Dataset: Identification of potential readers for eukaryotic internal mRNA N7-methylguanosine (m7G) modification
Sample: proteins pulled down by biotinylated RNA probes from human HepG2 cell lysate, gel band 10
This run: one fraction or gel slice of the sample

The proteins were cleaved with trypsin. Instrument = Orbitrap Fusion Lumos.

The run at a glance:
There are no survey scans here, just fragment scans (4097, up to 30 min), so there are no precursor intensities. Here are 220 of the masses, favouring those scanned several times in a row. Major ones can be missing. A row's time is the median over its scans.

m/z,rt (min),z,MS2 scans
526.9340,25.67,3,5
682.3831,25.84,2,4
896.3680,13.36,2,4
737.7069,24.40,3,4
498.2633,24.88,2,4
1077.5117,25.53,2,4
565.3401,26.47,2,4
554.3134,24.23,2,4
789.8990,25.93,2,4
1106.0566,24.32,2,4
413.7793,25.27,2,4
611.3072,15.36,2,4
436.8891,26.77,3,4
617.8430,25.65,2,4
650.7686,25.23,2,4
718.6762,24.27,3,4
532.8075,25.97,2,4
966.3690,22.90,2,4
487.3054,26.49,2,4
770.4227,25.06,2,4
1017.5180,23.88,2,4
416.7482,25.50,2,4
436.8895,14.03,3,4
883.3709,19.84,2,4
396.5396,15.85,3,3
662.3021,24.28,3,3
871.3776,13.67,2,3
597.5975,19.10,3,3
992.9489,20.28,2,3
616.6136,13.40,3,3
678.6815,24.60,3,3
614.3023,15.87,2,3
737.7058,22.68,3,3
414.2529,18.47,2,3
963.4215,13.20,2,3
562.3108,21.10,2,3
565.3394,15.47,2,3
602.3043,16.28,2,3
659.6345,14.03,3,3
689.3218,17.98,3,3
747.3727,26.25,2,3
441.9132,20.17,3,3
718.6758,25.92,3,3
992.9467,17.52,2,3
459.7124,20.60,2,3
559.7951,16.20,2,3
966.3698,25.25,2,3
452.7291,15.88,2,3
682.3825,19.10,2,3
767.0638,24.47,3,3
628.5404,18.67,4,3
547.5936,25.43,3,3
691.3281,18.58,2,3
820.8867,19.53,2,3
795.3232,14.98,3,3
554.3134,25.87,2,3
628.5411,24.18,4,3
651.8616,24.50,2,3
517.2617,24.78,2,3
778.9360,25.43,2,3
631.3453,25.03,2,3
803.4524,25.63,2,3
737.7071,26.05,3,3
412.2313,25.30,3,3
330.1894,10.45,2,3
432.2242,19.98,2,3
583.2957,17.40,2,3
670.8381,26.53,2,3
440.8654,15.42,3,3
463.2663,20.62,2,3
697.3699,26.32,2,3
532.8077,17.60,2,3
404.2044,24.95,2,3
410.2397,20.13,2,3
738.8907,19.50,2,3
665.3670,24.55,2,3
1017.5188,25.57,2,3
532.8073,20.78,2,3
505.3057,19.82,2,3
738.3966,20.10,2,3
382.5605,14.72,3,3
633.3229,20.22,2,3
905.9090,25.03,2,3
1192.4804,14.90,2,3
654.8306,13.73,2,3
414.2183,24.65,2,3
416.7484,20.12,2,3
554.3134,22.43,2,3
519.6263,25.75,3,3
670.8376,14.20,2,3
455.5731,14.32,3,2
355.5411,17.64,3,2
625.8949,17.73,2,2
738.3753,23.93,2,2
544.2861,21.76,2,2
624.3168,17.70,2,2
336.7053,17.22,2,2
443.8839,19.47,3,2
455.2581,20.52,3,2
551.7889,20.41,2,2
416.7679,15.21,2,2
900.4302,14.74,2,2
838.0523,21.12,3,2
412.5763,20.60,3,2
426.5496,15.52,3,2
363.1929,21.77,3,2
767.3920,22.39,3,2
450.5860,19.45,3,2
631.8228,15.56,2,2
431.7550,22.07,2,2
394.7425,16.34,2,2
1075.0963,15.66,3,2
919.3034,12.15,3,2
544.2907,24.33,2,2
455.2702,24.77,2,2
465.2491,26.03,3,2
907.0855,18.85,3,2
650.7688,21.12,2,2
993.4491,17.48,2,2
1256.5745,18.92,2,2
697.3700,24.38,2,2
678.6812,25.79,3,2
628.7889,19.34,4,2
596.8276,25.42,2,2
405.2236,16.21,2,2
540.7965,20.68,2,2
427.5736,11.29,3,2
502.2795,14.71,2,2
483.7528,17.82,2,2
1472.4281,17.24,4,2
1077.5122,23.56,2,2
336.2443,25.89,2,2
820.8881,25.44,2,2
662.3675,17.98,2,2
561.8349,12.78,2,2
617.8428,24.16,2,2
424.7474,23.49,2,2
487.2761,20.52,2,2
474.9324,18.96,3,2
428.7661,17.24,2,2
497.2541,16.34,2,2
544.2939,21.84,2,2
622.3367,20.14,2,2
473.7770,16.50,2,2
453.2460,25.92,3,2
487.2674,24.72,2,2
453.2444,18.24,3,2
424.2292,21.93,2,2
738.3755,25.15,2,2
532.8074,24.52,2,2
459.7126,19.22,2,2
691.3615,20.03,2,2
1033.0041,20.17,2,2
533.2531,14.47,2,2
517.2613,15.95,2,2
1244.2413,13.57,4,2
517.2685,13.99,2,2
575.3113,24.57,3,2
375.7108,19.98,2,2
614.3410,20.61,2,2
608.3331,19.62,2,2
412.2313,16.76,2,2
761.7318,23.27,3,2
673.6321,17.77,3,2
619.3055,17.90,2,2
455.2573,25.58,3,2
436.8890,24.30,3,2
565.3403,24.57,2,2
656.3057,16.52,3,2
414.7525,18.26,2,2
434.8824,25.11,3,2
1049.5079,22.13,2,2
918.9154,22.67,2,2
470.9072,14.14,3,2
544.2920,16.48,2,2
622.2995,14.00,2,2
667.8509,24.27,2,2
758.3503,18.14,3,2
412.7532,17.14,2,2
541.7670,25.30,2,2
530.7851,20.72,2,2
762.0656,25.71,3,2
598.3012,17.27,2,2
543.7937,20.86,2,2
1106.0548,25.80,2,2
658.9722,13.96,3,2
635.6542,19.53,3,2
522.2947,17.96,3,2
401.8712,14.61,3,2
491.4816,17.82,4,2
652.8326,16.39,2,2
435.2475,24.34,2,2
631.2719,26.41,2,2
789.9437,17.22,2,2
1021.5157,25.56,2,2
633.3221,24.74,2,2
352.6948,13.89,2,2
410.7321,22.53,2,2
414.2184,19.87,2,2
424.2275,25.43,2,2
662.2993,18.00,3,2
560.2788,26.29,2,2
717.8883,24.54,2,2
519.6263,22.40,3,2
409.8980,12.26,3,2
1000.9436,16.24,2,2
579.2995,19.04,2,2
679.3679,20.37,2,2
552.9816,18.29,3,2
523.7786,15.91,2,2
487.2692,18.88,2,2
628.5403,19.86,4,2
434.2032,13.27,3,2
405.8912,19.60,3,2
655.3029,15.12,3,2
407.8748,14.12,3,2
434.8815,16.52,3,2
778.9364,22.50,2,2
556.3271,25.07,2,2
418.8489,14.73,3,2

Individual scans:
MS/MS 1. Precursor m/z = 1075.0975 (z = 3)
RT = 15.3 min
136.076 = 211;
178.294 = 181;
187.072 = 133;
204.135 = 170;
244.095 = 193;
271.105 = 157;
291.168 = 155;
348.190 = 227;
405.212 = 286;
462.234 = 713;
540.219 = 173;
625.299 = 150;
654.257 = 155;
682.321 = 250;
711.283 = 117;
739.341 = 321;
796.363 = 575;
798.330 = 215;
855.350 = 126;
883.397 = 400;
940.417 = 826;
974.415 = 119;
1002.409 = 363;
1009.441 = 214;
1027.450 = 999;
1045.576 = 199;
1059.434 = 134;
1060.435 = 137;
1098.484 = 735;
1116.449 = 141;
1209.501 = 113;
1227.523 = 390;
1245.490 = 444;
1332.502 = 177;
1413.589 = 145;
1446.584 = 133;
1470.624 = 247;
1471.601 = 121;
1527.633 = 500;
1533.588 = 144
Assigned peaks: y(2) 204.135, y(3) 291.168, y(4) 348.190, y(5) 405.212, y(6) 462.234, y(7) 625.299, y(8) 682.321, y(9) 739.341, y(10) 796.363, y(11) 883.397, y(12) 940.417, y(13) 1027.450, y(14) 1098.484, y(15) 1227.523, y(17) 1413.589, y(18) 1470.624, y(19) 1527.633, b(7) 540.219, b(9) 654.257, b(10) 711.283, b(11) 798.330, b(12) 855.350, b(13) 1002.409, b(14) 1059.434, b(15) 1116.449, b(16) 1245.490, b(19) 1446.584, b(20) 1533.588, y(13)-H2O 1009.441, y(15)-H2O 1209.501, a(13) 974.415, int. GE 187.072, int. GGE 244.095, imm Y 136.076, b(14) M+1 1060.435
Proposed peptide: GGSGGSHGGGSGFGGESGGSYGGGEEASGSGGGYGGGSGK [confident, 99%]
From: Keratin, type I cytoskeletal 9 (KRT9, P35527) (or a close relative), a common contaminant

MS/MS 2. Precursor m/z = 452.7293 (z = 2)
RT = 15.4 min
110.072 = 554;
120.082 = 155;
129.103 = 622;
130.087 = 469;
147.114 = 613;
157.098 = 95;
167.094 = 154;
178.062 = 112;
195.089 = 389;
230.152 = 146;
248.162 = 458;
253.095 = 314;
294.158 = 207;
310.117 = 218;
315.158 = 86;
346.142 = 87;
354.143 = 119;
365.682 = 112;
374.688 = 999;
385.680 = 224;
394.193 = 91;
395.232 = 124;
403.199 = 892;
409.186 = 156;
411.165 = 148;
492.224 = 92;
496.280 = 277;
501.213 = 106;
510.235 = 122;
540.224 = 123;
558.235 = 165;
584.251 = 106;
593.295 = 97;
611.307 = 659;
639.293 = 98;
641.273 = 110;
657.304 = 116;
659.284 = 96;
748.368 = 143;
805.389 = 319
Assigned peaks: y(1) 147.114, y(2) 248.162, y(3) 395.232, y(4) 496.280, y(5) 611.307, y(6) 748.368, y(6)²⁺ 374.688, y(7) 805.389, y(7)²⁺ 403.199, b(2) 157.098, b(3) 294.158, b(4) 409.186, b(5) 510.235, b(6) 657.304, y(1)-NH3 130.087, y(2)-H2O 230.152, y(5)-H2O 593.295, y(6)-H2O²⁺ 365.682, y(7)-H2O²⁺ 394.193, b(5)-H2O 492.224, b(6)-H2O 639.293, a(2) 129.103, int. GH-CO 167.094, int. GH 195.089, int. HD 253.095, int. GHD 310.117, int. HDT 354.143, int. GHDT 411.165, int. HDTF 501.213, imm H 110.072, imm F 120.082
Proposed peptide: VGHDTFTK [confident, 99%]
From: Streptavidin (P22629, Streptomyces avidinii), a common contaminant

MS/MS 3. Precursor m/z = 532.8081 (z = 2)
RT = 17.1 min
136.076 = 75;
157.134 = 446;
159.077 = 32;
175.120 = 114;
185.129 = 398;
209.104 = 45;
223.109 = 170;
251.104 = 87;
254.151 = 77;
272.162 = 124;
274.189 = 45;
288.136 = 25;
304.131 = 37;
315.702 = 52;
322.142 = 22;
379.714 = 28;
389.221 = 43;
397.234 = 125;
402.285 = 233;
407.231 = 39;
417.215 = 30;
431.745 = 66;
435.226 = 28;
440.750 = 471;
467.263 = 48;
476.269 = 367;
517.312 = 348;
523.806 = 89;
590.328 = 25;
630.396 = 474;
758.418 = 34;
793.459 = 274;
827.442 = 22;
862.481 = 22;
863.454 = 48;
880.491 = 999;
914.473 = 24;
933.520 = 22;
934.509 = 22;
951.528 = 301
Assigned peaks: y(1) 175.120, y(2) 274.189, y(3) 402.285, y(4) 517.312, y(5) 630.396, y(5)²⁺ 315.702, y(6) 793.459, y(6)²⁺ 397.234, y(7) 880.491, y(7)²⁺ 440.750, y(8) 951.528, y(8)²⁺ 476.269, b(2) 185.129, b(3) 272.162, b(4) 435.226, y(7)-H2O 862.481, y(7)-H2O²⁺ 431.745, y(8)-H2O 933.520, y(8)-NH3 934.509, y(8)-H2O²⁺ 467.263, b(3)-H2O 254.151, b(4)-H2O 417.215, a(2) 157.134, a(4) 407.231, parent-H2O²⁺ 523.806, int. AS 159.077, int. SY-CO 223.109, int. SY 251.104, int. ASY-H2O 304.131, int. ASY 322.142, imm Y 136.076
Proposed peptide: LASYLDKVR [confident, 99%]
From: Keratin, type I cytoskeletal 10 (KRT10, P13645) (or a close relative), a common contaminant

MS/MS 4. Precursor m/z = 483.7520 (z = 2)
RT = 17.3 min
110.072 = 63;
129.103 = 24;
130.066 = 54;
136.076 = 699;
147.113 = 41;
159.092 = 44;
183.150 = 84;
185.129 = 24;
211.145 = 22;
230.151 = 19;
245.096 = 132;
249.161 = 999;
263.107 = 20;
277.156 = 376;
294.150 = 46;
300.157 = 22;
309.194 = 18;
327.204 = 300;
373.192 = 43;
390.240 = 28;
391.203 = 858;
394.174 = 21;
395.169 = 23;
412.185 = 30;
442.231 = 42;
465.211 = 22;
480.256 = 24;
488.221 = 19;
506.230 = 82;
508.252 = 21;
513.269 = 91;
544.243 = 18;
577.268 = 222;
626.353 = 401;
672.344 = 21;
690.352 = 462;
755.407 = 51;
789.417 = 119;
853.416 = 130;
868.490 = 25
Assigned peaks: y(1) 147.113, y(2) 294.150, y(3) 391.203, y(4) 506.230, y(5) 577.268, y(6) 690.352, y(7) 853.416, b(2) 277.156, b(3) 390.240, y(1)-H2O 129.103, y(2)-CH4SO 230.151, y(3)-CH4SO 327.204, y(3)-H2O 373.192, y(4)-CH4SO 442.231, y(4)-H2O 488.221, y(5)-CH4SO 513.269, y(6)-CH4SO 626.353, y(6)-H2O 672.344, y(7)-CH4SO 789.417, a(2) 249.161, int. LA 185.129, int. PM(ox) 245.096, int. LAD 300.157, imm Y 136.076
Proposed peptide: LYLADPM(ox)K [confident, 99%]
From: Signal recognition particle 9 kDa protein (SRP9, P49458)

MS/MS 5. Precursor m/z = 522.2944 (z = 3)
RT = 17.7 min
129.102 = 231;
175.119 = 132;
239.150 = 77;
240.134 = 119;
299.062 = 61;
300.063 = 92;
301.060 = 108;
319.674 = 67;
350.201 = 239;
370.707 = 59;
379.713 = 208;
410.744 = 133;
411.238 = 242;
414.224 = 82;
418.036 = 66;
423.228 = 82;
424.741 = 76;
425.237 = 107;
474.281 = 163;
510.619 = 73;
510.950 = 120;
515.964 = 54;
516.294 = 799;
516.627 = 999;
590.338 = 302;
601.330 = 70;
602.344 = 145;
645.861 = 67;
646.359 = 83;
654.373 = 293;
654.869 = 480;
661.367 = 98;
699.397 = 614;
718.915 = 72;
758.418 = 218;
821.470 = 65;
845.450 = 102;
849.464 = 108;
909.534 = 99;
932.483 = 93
Assigned peaks: y(1) 175.119, y(3) 474.281, y(4) 602.344, y(5) 699.397, y(5)²⁺ 350.201, y(7) 909.534, y(9)²⁺ 590.338, y(10)²⁺ 654.869, y(11)²⁺ 718.915, y(10)-NH3²⁺ 646.359, b(2)-H2O 239.150, b(2)-NH3 240.134, b(5)-H2O²⁺ 319.674, b(7)-NH3 849.464, b(7)-H2O²⁺ 424.741, b(7)-NH3²⁺ 425.237, parent-H2O³⁺ 516.294, parent-NH3³⁺ 516.627
Proposed peptide: QKQ(deam)NRPIPQWIR [fairly confident, 90%]
From: Putative ribosomal protein eL39-like 5 (RPL39P5, Q59GN2) (or a close relative)

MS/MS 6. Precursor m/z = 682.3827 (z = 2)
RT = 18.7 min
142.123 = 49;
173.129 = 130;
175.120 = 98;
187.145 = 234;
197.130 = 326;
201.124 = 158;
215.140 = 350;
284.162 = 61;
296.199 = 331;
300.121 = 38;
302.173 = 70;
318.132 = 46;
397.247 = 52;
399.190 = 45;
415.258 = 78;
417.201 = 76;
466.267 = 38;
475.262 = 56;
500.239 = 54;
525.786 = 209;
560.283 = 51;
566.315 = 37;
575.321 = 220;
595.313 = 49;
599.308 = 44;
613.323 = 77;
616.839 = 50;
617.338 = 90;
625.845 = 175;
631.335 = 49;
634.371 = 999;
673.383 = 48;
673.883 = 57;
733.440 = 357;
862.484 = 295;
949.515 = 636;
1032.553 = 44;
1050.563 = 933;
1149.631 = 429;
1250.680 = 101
Assigned peaks: y(1) 175.120, y(5) 634.371, y(6) 733.440, y(7) 862.484, y(8) 949.515, y(8)²⁺ 475.262, y(9) 1050.563, y(9)²⁺ 525.786, y(10) 1149.631, y(10)²⁺ 575.321, y(11) 1250.680, y(11)²⁺ 625.845, b(2) 215.140, b(4) 415.258, b(6) 631.335, y(5)-NH3 617.338, y(9)-H2O 1032.553, y(10)-H2O²⁺ 566.315, y(11)-H2O²⁺ 616.839, b(2)-H2O 197.130, b(3)-H2O 296.199, b(4)-H2O 397.247, b(6)-H2O 613.323, a(2) 187.145, parent-H2O²⁺ 673.383, int. TV-CO 173.129, int. TV 201.124, int. TVT-H2O 284.162, int. TSE-H2O 300.121, int. TVT 302.173, int. TSE 318.132, int. VTSE 417.201, parent-H2O²⁺ M+1 673.883
Proposed peptide: ITVTSEVPFSKR [confident, 99%]
From: Large ribosomal subunit protein eL22 (RPL22, P35268)

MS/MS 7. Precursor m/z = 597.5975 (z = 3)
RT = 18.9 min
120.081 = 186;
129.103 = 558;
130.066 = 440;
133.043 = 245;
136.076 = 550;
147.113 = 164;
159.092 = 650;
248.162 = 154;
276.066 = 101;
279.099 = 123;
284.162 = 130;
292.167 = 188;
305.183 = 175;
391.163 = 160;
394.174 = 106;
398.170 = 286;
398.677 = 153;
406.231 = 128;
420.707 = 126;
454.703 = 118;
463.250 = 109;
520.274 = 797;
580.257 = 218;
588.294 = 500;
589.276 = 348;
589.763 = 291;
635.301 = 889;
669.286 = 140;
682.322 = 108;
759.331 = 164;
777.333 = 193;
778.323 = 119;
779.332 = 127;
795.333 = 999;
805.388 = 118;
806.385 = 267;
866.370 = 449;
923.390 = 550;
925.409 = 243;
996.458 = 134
Assigned peaks: y(1) 147.113, y(2) 248.162, y(3) 305.183, y(4) 406.231, y(5) 463.250, y(6) 520.274, y(7) 635.301, y(8) 795.333, y(8)²⁺ 398.170, y(9) 866.370, y(10) 923.390, b(2) 292.167, b(5) 682.322, b(8) 996.458, y(1)-H2O 129.103, b(7)-NH3²⁺ 454.703, int. C(cam)D 276.066, int. FEN 391.163, imm F 120.081, imm C(cam) 133.043, imm Y 136.076, imm W 159.092
Proposed peptide: YKFENWGAC(cam)DGGTGTK [confident, 99%]
From: Midkine (MDK, P21741)

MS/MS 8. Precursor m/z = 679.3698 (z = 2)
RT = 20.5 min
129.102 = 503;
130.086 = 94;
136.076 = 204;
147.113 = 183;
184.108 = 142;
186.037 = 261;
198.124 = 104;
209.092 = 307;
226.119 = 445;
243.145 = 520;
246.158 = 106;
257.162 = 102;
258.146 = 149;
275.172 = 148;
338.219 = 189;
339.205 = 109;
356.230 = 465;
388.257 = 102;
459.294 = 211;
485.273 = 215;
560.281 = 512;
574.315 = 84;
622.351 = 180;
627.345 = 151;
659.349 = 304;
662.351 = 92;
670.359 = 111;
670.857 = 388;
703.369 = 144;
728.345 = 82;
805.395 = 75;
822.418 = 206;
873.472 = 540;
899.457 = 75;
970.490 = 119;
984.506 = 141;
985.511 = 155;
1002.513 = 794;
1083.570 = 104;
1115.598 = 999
Assigned peaks: y(1) 147.113, y(2) 275.172, y(3) 388.257, y(4) 459.294, y(5) 574.315, y(6) 703.369, y(8) 873.472, y(9) 1002.513, y(10) 1115.598, y(11)²⁺ 622.351, b(2) 243.145, b(3) 356.230, b(4) 485.273, b(8) 899.457, b(9) 970.490, b(10) 1083.570, y(1)-H2O 129.102, y(1)-NH3 130.086, y(2)-H2O 257.162, y(2)-NH3 258.146, y(9)-H2O 984.506, b(2)-NH3 226.119, b(3)-H2O 338.219, b(3)-NH3 339.205, parent-H2O²⁺ 670.359, parent-NH3²⁺ 670.857, y(9)-H2O M+1 985.511
Proposed peptide: NKLEGLEDALQK [confident, 99%]
From: Keratin, type II cytoskeletal 6A (KRT6A, P02538) (or a close relative), a common contaminant

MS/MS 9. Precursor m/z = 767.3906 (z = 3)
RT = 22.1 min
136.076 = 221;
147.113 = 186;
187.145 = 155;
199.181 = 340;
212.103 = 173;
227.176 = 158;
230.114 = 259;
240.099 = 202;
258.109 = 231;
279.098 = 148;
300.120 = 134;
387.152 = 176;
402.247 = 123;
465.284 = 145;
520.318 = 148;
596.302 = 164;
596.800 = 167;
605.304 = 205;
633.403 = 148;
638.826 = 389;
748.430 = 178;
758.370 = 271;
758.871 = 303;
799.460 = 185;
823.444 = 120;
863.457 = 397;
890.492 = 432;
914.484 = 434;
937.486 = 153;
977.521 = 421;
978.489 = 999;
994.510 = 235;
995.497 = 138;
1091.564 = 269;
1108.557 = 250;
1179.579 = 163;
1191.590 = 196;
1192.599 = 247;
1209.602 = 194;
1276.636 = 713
Assigned peaks: y(1) 147.113, y(3)²⁺ 187.145, y(4) 520.318, y(5) 633.403, y(6) 748.430, y(7) 863.457, y(8) 978.489, y(9) 1091.564, b(2) 227.176, b(4) 465.284, b(7) 823.444, b(8) 937.486, b(9) 994.510, b(10) 1108.557, b(11) 1209.602, b(11)²⁺ 605.304, y(7)-CH4SO 799.460, y(8)-CH4SO 914.484, b(11)-H2O 1191.590, b(11)-H2O²⁺ 596.302, a(2) 199.181, int. PN 212.103, b(11)-H2O²⁺ M+1 596.800, b(11)-H2O M+1 1192.599
Proposed peptide: IITHPNFNGNTLDN(deam)DIM(ox)LIK [confident, 99%]
From: Trypsin (P00761, Sus scrofa), a common contaminant

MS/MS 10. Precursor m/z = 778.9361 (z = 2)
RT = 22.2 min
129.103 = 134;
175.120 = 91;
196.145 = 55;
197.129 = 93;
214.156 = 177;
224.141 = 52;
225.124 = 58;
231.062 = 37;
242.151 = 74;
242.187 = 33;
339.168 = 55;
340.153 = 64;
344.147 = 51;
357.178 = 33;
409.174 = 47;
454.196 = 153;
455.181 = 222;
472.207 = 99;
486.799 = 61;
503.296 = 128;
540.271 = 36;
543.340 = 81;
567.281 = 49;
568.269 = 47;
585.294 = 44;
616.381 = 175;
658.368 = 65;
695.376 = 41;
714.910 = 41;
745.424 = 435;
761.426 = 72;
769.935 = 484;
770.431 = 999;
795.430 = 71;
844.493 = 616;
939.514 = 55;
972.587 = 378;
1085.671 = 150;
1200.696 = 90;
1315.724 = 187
Assigned peaks: y(1) 175.120, y(4) 503.296, y(5) 616.381, y(6) 745.424, y(7) 844.493, y(8) 972.587, y(8)²⁺ 486.799, y(9) 1085.671, y(9)²⁺ 543.340, y(10) 1200.696, y(11) 1315.724, y(11)²⁺ 658.368, y(12)²⁺ 714.910, b(2) 242.151, b(3) 357.178, b(4) 472.207, b(5) 585.294, b(2)-H2O 224.141, b(2)-NH3 225.124, b(3)-H2O 339.168, b(3)-NH3 340.153, b(4)-H2O 454.196, b(4)-NH3 455.181, b(5)-H2O 567.281, b(5)-NH3 568.269, b(6)-H2O 695.376, b(7)-NH3 795.430, a(2) 214.156, parent-H2O²⁺ 769.935, parent-NH3²⁺ 770.431, int. DD 231.062, int. LK 242.187, int. LDD 344.147
Proposed peptide: QLDDLKVELSQLR [confident, 99%]
From: Large ribosomal subunit protein uL29 (RPL35, P42766)

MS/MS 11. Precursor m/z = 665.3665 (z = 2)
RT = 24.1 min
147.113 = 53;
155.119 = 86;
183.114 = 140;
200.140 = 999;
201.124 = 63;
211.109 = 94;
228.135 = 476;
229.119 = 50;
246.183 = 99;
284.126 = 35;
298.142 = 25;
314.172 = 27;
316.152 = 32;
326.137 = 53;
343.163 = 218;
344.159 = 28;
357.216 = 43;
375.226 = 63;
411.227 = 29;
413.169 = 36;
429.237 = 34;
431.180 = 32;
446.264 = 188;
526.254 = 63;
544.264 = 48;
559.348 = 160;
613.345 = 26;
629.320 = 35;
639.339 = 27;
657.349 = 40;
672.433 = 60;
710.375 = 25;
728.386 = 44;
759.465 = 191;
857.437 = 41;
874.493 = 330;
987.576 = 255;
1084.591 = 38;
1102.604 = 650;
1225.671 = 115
Assigned peaks: y(1) 147.113, y(2) 246.183, y(3) 375.226, y(4) 446.264, y(5) 559.348, y(6) 672.433, y(7) 759.465, y(8) 874.493, y(9) 987.576, y(10) 1102.604, b(2) 228.135, b(3) 343.163, y(3)-H2O 357.216, y(4)-NH3 429.237, y(10)-H2O 1084.591, b(2)-NH3 211.109, b(3)-NH3 326.137, a(2) 200.140, int. SI-H2O 183.114, int. SI 201.124, int. LD 229.119, int. LDS-H2O 298.142, int. IAE 314.172, int. LDS 316.152, int. DLDS 431.180
Proposed peptide: NLDLDSIIAEVK [confident, 99%]
From: Keratin, type II cytoskeletal 2 epidermal (KRT2, P35908) (or a close relative), a common contaminant

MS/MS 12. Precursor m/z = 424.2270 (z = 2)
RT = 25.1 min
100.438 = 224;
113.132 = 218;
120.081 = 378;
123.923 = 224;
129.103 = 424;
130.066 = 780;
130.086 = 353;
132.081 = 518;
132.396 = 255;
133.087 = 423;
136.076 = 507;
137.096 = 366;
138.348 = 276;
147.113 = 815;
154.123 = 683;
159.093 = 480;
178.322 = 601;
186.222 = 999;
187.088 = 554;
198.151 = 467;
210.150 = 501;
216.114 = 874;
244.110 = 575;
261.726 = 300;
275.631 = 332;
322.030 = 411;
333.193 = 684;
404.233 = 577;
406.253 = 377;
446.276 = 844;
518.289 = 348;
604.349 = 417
Assigned peaks: y(1) 147.113, y(2) 333.193, y(3) 446.276, y(5) 604.349, b(2) 244.110, y(1)-H2O 129.103, y(1)-NH3 130.086, a(2) 216.114, imm W 159.093
Proposed peptide: WGSALWK [fairly confident, 95%]
From: Tektin bundle-interacting protein 1 (TEKTIP1, A6NCJ1)

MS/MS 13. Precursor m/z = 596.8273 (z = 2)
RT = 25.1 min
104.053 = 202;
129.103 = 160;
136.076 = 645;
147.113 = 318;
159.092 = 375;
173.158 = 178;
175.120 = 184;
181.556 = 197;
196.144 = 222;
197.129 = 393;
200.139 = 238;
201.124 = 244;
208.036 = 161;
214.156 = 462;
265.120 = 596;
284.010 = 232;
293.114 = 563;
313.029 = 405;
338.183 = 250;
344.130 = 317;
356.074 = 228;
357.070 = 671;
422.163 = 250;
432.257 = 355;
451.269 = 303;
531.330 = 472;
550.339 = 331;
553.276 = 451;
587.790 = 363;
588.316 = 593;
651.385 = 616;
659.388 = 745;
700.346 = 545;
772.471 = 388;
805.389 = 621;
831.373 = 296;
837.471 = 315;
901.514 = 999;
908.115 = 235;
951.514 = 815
Assigned peaks: y(1) 175.120, y(2) 338.183, y(3) 451.269, y(4) 550.339, y(5) 651.385, y(6) 837.471, y(7) 951.514, a(2) 214.156, parent-NH3²⁺ 588.316, imm Y 136.076, imm W 159.092
Proposed peptide: QINWTVLYR [confident, 99%]
From: Large ribosomal subunit protein eL24 (RPL24, P83731)
Likely interfering peptide: YEELQVTVGR [z=2] - b(2) 293.114, y(4) 432.257, y(5) 531.330, y(6) 659.388, y(7) 772.471, y(8) 901.514

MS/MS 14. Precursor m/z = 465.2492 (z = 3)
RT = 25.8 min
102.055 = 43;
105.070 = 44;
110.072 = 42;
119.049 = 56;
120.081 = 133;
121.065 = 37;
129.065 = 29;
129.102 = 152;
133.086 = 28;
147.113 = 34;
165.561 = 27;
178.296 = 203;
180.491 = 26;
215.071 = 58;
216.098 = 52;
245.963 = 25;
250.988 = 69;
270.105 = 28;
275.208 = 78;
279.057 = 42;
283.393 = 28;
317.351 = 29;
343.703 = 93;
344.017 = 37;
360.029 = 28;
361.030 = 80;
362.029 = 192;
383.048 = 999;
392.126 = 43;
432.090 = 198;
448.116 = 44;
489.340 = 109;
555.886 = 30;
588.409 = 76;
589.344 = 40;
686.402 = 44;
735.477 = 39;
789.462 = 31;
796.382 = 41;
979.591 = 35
Assigned peaks: y(1) 147.113, y(2) 275.208, y(4) 489.340, y(5) 588.409, y(6) 735.477, b(2) 216.098, y(1)-H2O 129.102, b(3)-NH3 270.105, imm E 102.055, imm F 120.081
Proposed peptide: TNAENEFVTIKK [confident, 99%]
From: Keratin, type II cytoskeletal 1 (KRT1, P04264) (or a close relative), a common contaminant

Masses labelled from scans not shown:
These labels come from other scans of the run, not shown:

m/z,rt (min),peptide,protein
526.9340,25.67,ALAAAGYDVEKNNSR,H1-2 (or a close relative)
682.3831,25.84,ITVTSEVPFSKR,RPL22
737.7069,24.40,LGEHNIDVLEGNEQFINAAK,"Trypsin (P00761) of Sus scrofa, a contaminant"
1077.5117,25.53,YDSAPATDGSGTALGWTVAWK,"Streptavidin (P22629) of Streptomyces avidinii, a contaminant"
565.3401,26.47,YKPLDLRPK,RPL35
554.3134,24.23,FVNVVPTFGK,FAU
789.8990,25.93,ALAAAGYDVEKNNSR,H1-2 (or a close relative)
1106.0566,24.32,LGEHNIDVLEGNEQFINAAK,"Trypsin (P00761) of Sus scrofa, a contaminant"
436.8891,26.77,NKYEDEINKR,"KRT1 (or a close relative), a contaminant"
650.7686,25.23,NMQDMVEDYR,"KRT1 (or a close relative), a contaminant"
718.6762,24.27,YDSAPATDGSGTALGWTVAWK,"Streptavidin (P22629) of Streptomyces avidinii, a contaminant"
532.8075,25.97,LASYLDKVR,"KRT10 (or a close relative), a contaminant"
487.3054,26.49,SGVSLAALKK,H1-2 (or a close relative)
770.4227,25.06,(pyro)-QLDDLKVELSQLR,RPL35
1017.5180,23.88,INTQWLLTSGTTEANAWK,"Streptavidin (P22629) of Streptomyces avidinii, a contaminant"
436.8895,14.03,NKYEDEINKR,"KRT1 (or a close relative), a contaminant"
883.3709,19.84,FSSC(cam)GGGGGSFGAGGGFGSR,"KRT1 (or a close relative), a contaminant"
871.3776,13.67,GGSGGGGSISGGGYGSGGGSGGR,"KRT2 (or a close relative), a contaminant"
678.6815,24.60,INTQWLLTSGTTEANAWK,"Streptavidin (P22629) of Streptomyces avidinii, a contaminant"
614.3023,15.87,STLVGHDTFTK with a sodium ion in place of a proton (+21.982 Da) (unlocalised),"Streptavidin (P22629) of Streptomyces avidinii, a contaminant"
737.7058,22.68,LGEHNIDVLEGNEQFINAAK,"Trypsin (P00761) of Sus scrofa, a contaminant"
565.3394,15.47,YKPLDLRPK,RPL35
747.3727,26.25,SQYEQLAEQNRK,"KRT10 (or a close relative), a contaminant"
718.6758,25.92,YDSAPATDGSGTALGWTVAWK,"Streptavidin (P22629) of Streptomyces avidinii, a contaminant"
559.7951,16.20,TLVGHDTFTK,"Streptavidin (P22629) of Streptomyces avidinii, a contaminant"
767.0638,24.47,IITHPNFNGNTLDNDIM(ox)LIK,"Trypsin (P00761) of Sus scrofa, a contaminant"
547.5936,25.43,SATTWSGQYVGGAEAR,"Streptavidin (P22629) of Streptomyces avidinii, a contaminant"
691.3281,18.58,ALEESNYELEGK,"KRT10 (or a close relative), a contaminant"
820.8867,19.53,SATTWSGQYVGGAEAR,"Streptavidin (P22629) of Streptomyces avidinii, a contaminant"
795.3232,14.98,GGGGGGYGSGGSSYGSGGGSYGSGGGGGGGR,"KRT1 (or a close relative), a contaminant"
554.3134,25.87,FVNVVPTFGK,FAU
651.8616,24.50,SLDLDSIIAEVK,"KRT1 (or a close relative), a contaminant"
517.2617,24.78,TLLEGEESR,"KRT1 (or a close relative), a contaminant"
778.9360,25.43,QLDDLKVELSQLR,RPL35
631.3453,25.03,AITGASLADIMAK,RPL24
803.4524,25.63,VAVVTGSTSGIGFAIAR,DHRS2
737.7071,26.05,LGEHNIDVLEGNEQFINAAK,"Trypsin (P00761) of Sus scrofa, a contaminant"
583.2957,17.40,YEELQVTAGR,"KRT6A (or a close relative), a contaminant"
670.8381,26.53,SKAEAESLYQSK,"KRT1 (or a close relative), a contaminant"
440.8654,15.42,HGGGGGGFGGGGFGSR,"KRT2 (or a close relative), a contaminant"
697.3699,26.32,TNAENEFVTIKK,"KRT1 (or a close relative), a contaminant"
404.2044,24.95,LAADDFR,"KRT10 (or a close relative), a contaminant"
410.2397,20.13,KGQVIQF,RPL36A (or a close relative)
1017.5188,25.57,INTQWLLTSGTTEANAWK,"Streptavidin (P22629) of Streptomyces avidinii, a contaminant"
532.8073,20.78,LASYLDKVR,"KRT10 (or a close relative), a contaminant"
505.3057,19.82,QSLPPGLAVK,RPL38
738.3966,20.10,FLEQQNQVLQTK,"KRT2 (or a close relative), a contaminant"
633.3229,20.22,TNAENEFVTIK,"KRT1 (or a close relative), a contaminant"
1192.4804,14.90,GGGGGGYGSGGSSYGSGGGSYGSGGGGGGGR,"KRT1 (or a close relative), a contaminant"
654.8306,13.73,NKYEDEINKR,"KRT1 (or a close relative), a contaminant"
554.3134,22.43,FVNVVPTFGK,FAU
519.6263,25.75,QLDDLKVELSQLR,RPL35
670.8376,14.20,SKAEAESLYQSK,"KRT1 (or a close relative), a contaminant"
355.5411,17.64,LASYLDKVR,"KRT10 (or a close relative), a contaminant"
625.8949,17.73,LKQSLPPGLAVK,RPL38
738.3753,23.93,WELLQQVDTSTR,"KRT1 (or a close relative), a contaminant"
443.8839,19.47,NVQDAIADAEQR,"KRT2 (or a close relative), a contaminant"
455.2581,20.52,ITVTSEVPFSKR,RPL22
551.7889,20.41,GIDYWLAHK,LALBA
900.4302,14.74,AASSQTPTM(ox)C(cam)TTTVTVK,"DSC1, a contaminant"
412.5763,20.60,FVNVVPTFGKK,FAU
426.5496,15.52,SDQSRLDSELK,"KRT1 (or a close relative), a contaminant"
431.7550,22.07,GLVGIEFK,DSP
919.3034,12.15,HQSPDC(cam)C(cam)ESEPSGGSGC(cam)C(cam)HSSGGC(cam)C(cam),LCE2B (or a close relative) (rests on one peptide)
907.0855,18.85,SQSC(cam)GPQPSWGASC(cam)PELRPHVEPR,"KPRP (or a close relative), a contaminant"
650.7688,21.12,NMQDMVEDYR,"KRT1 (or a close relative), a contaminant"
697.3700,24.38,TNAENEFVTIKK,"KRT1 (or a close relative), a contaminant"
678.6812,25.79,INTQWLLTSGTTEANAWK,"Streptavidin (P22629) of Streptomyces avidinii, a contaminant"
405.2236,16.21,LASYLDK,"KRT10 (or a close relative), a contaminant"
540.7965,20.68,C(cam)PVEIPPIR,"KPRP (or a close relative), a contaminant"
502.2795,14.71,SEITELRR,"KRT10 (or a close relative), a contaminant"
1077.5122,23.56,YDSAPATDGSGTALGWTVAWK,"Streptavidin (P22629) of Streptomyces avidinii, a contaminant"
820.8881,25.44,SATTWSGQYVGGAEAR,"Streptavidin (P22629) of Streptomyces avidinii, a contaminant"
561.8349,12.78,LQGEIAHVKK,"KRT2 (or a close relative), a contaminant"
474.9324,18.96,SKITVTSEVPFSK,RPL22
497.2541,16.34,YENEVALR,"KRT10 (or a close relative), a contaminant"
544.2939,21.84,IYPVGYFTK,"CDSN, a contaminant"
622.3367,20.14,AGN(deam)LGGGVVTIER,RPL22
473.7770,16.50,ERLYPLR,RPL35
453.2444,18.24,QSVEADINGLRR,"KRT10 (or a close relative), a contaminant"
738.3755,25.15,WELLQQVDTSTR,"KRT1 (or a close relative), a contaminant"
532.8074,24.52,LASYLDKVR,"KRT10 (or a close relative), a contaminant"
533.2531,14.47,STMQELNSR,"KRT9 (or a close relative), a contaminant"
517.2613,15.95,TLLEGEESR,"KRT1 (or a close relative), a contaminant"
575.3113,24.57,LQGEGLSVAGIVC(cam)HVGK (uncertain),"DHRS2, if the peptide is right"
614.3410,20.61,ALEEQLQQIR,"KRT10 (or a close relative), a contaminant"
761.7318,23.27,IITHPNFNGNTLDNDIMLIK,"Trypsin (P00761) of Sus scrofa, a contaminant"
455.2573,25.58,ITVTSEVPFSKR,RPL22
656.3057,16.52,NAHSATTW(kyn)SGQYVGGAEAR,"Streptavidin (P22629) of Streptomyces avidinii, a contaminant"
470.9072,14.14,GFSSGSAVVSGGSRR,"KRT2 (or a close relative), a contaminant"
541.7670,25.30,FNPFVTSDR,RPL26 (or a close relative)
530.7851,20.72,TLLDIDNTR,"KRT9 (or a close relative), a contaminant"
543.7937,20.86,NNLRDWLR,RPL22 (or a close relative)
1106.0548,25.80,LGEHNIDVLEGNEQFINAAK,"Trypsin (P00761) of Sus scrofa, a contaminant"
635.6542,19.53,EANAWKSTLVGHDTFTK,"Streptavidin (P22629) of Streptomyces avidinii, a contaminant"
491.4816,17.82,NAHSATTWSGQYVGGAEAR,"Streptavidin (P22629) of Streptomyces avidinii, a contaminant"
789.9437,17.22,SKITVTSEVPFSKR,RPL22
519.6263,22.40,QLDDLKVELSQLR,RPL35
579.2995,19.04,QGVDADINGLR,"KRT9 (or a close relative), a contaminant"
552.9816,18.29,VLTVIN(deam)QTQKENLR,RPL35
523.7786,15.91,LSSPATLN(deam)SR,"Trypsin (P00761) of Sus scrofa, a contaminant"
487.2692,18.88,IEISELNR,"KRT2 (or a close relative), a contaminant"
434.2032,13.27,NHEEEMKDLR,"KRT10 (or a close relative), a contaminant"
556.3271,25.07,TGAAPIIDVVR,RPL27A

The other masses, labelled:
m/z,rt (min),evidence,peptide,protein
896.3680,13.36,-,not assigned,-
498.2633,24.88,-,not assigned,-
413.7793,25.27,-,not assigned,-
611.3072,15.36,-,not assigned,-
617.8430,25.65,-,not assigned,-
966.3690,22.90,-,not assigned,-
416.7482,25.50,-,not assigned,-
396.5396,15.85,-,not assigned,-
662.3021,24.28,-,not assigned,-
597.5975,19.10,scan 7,YKFENWGAC(cam)DGGTGTK,MDK
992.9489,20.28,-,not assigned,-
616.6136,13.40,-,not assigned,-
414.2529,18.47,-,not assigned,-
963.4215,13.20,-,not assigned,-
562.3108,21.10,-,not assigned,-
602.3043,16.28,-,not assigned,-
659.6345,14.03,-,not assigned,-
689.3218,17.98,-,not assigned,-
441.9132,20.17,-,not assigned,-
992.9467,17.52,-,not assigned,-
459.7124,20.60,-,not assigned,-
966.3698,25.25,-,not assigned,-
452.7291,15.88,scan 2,VGHDTFTK,"Streptavidin (P22629) of Streptomyces avidinii, a contaminant"
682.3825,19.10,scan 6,ITVTSEVPFSKR,RPL22
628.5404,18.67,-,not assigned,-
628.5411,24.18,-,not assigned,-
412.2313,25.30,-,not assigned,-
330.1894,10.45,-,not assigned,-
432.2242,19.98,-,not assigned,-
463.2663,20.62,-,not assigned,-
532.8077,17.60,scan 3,LASYLDKVR,"KRT10 (or a close relative), a contaminant"
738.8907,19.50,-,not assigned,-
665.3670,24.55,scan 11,NLDLDSIIAEVK,"KRT2 (or a close relative), a contaminant"
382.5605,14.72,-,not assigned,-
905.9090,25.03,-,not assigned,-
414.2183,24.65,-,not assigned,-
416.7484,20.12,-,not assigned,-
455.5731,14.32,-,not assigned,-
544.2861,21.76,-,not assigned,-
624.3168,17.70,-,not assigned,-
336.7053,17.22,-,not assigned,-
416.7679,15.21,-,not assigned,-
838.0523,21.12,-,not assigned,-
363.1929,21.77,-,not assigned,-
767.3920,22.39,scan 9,IITHPNFNGNTLDN(deam)DIM(ox)LIK,"Trypsin (P00761) of Sus scrofa, a contaminant"
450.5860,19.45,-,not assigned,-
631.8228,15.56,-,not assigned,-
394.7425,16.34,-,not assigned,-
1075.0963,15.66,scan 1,GGSGGSHGGGSGFGGESGGSYGGGEEASGSGGGYGGGSGK,"KRT9 (or a close relative), a contaminant"
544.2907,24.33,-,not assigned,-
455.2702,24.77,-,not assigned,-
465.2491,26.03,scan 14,TNAENEFVTIKK,"KRT1 (or a close relative), a contaminant"
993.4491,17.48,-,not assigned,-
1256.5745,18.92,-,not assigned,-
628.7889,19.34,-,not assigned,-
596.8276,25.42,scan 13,QINWTVLYR,RPL24
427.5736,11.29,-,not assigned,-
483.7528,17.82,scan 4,LYLADPM(ox)K,SRP9
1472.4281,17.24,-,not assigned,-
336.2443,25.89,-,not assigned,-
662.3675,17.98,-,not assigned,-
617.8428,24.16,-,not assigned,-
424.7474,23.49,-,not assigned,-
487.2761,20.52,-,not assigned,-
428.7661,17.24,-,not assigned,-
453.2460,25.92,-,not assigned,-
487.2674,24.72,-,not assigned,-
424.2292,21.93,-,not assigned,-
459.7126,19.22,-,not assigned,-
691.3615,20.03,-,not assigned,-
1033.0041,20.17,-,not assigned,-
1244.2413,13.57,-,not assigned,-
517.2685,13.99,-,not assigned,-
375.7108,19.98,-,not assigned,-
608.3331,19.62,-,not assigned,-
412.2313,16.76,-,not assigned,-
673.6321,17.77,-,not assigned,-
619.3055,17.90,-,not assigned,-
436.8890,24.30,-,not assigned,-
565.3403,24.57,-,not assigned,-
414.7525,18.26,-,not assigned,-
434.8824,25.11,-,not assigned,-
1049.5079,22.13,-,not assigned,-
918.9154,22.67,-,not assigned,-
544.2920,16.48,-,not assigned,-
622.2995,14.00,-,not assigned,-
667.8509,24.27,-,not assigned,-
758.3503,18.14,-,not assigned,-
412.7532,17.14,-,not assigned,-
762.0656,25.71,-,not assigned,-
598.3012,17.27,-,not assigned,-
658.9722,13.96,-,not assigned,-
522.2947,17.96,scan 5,QKQ(deam)NRPIPQWIR,RPL39P5 (or a close relative)
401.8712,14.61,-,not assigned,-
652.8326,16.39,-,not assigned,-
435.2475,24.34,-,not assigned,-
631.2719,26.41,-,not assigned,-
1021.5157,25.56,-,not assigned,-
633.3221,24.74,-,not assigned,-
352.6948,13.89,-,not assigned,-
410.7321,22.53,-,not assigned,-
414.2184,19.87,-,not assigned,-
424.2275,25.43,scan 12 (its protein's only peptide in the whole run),WGSALWK,TEKTIP1 (rests on one peptide)
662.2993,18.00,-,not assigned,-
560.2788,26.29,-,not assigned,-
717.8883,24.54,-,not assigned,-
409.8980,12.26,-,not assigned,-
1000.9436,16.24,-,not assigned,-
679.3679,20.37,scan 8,NKLEGLEDALQK,"KRT6A (or a close relative), a contaminant"
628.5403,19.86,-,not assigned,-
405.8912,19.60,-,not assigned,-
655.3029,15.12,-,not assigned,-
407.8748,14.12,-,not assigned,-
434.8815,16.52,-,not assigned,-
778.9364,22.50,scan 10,QLDDLKVELSQLR,RPL35
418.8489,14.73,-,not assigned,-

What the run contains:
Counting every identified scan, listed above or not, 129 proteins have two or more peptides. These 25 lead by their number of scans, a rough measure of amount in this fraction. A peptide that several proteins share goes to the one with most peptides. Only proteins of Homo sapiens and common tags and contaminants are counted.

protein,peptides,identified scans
"Streptavidin (P22629, Streptomyces avidinii), a common contaminant",24,216
"Keratin, type II cytoskeletal 1 (KRT1, P04264), a common contaminant",43,136
"Keratin, type I cytoskeletal 10 (KRT10, P13645), a common contaminant",45,115
"Trypsin (P00761, Sus scrofa), a common contaminant",14,101
"Keratin, type II cytoskeletal 2 epidermal (KRT2, P35908), a common contaminant",45,83
"Keratin, type I cytoskeletal 9 (KRT9, P35527), a common contaminant",30,64
"Large ribosomal subunit protein eL22 (RPL22, P35268)",17,57
"Large ribosomal subunit protein uL29 (RPL35, P42766)",10,48
"Histone H1.2 (H1-2, P16403)",11,46
"Keratin, type I cytoskeletal 14 (KRT14, P02533), a common contaminant",24,35
"Keratin, type II cytoskeletal 5 (KRT5, P13647), a common contaminant",22,32
"Putative ribosomal protein eL39-like 5 (RPL39P5, Q59GN2) (or a close relative)",2,30
"Desmoplakin (DSP, P15924)",20,24
"Keratin, type II cytoskeletal 6A (KRT6A, P02538), a common contaminant",19,22
"Large ribosomal subunit protein eL27 (RPL27, P61353)",11,22
"Insulin-like growth factor 2 mRNA-binding protein 1 (IGF2BP1, Q9NZI8)",15,21
"Dehydrogenase/reductase SDR family member 2, mitochondrial (DHRS2, Q13268)",9,21
"Large ribosomal subunit protein eL38 (RPL38, P63173)",8,20
"Single-stranded DNA-binding protein, mitochondrial (SSBP1, Q04837)",10,18
"Junction plakoglobin (JUP, P14923)",13,17
"Ubiquitin-like FUBI-ribosomal protein eS30 fusion protein (FAU, P62861)",3,17
"Keratinocyte proline-rich protein (KPRP, Q5T749), a common contaminant",12,16
"Midkine (MDK, P21741)",9,16
"NHP2-like protein 1 (SNU13, P55769)",9,16
"Large ribosomal subunit protein uL14 (RPL23, P62829)",8,16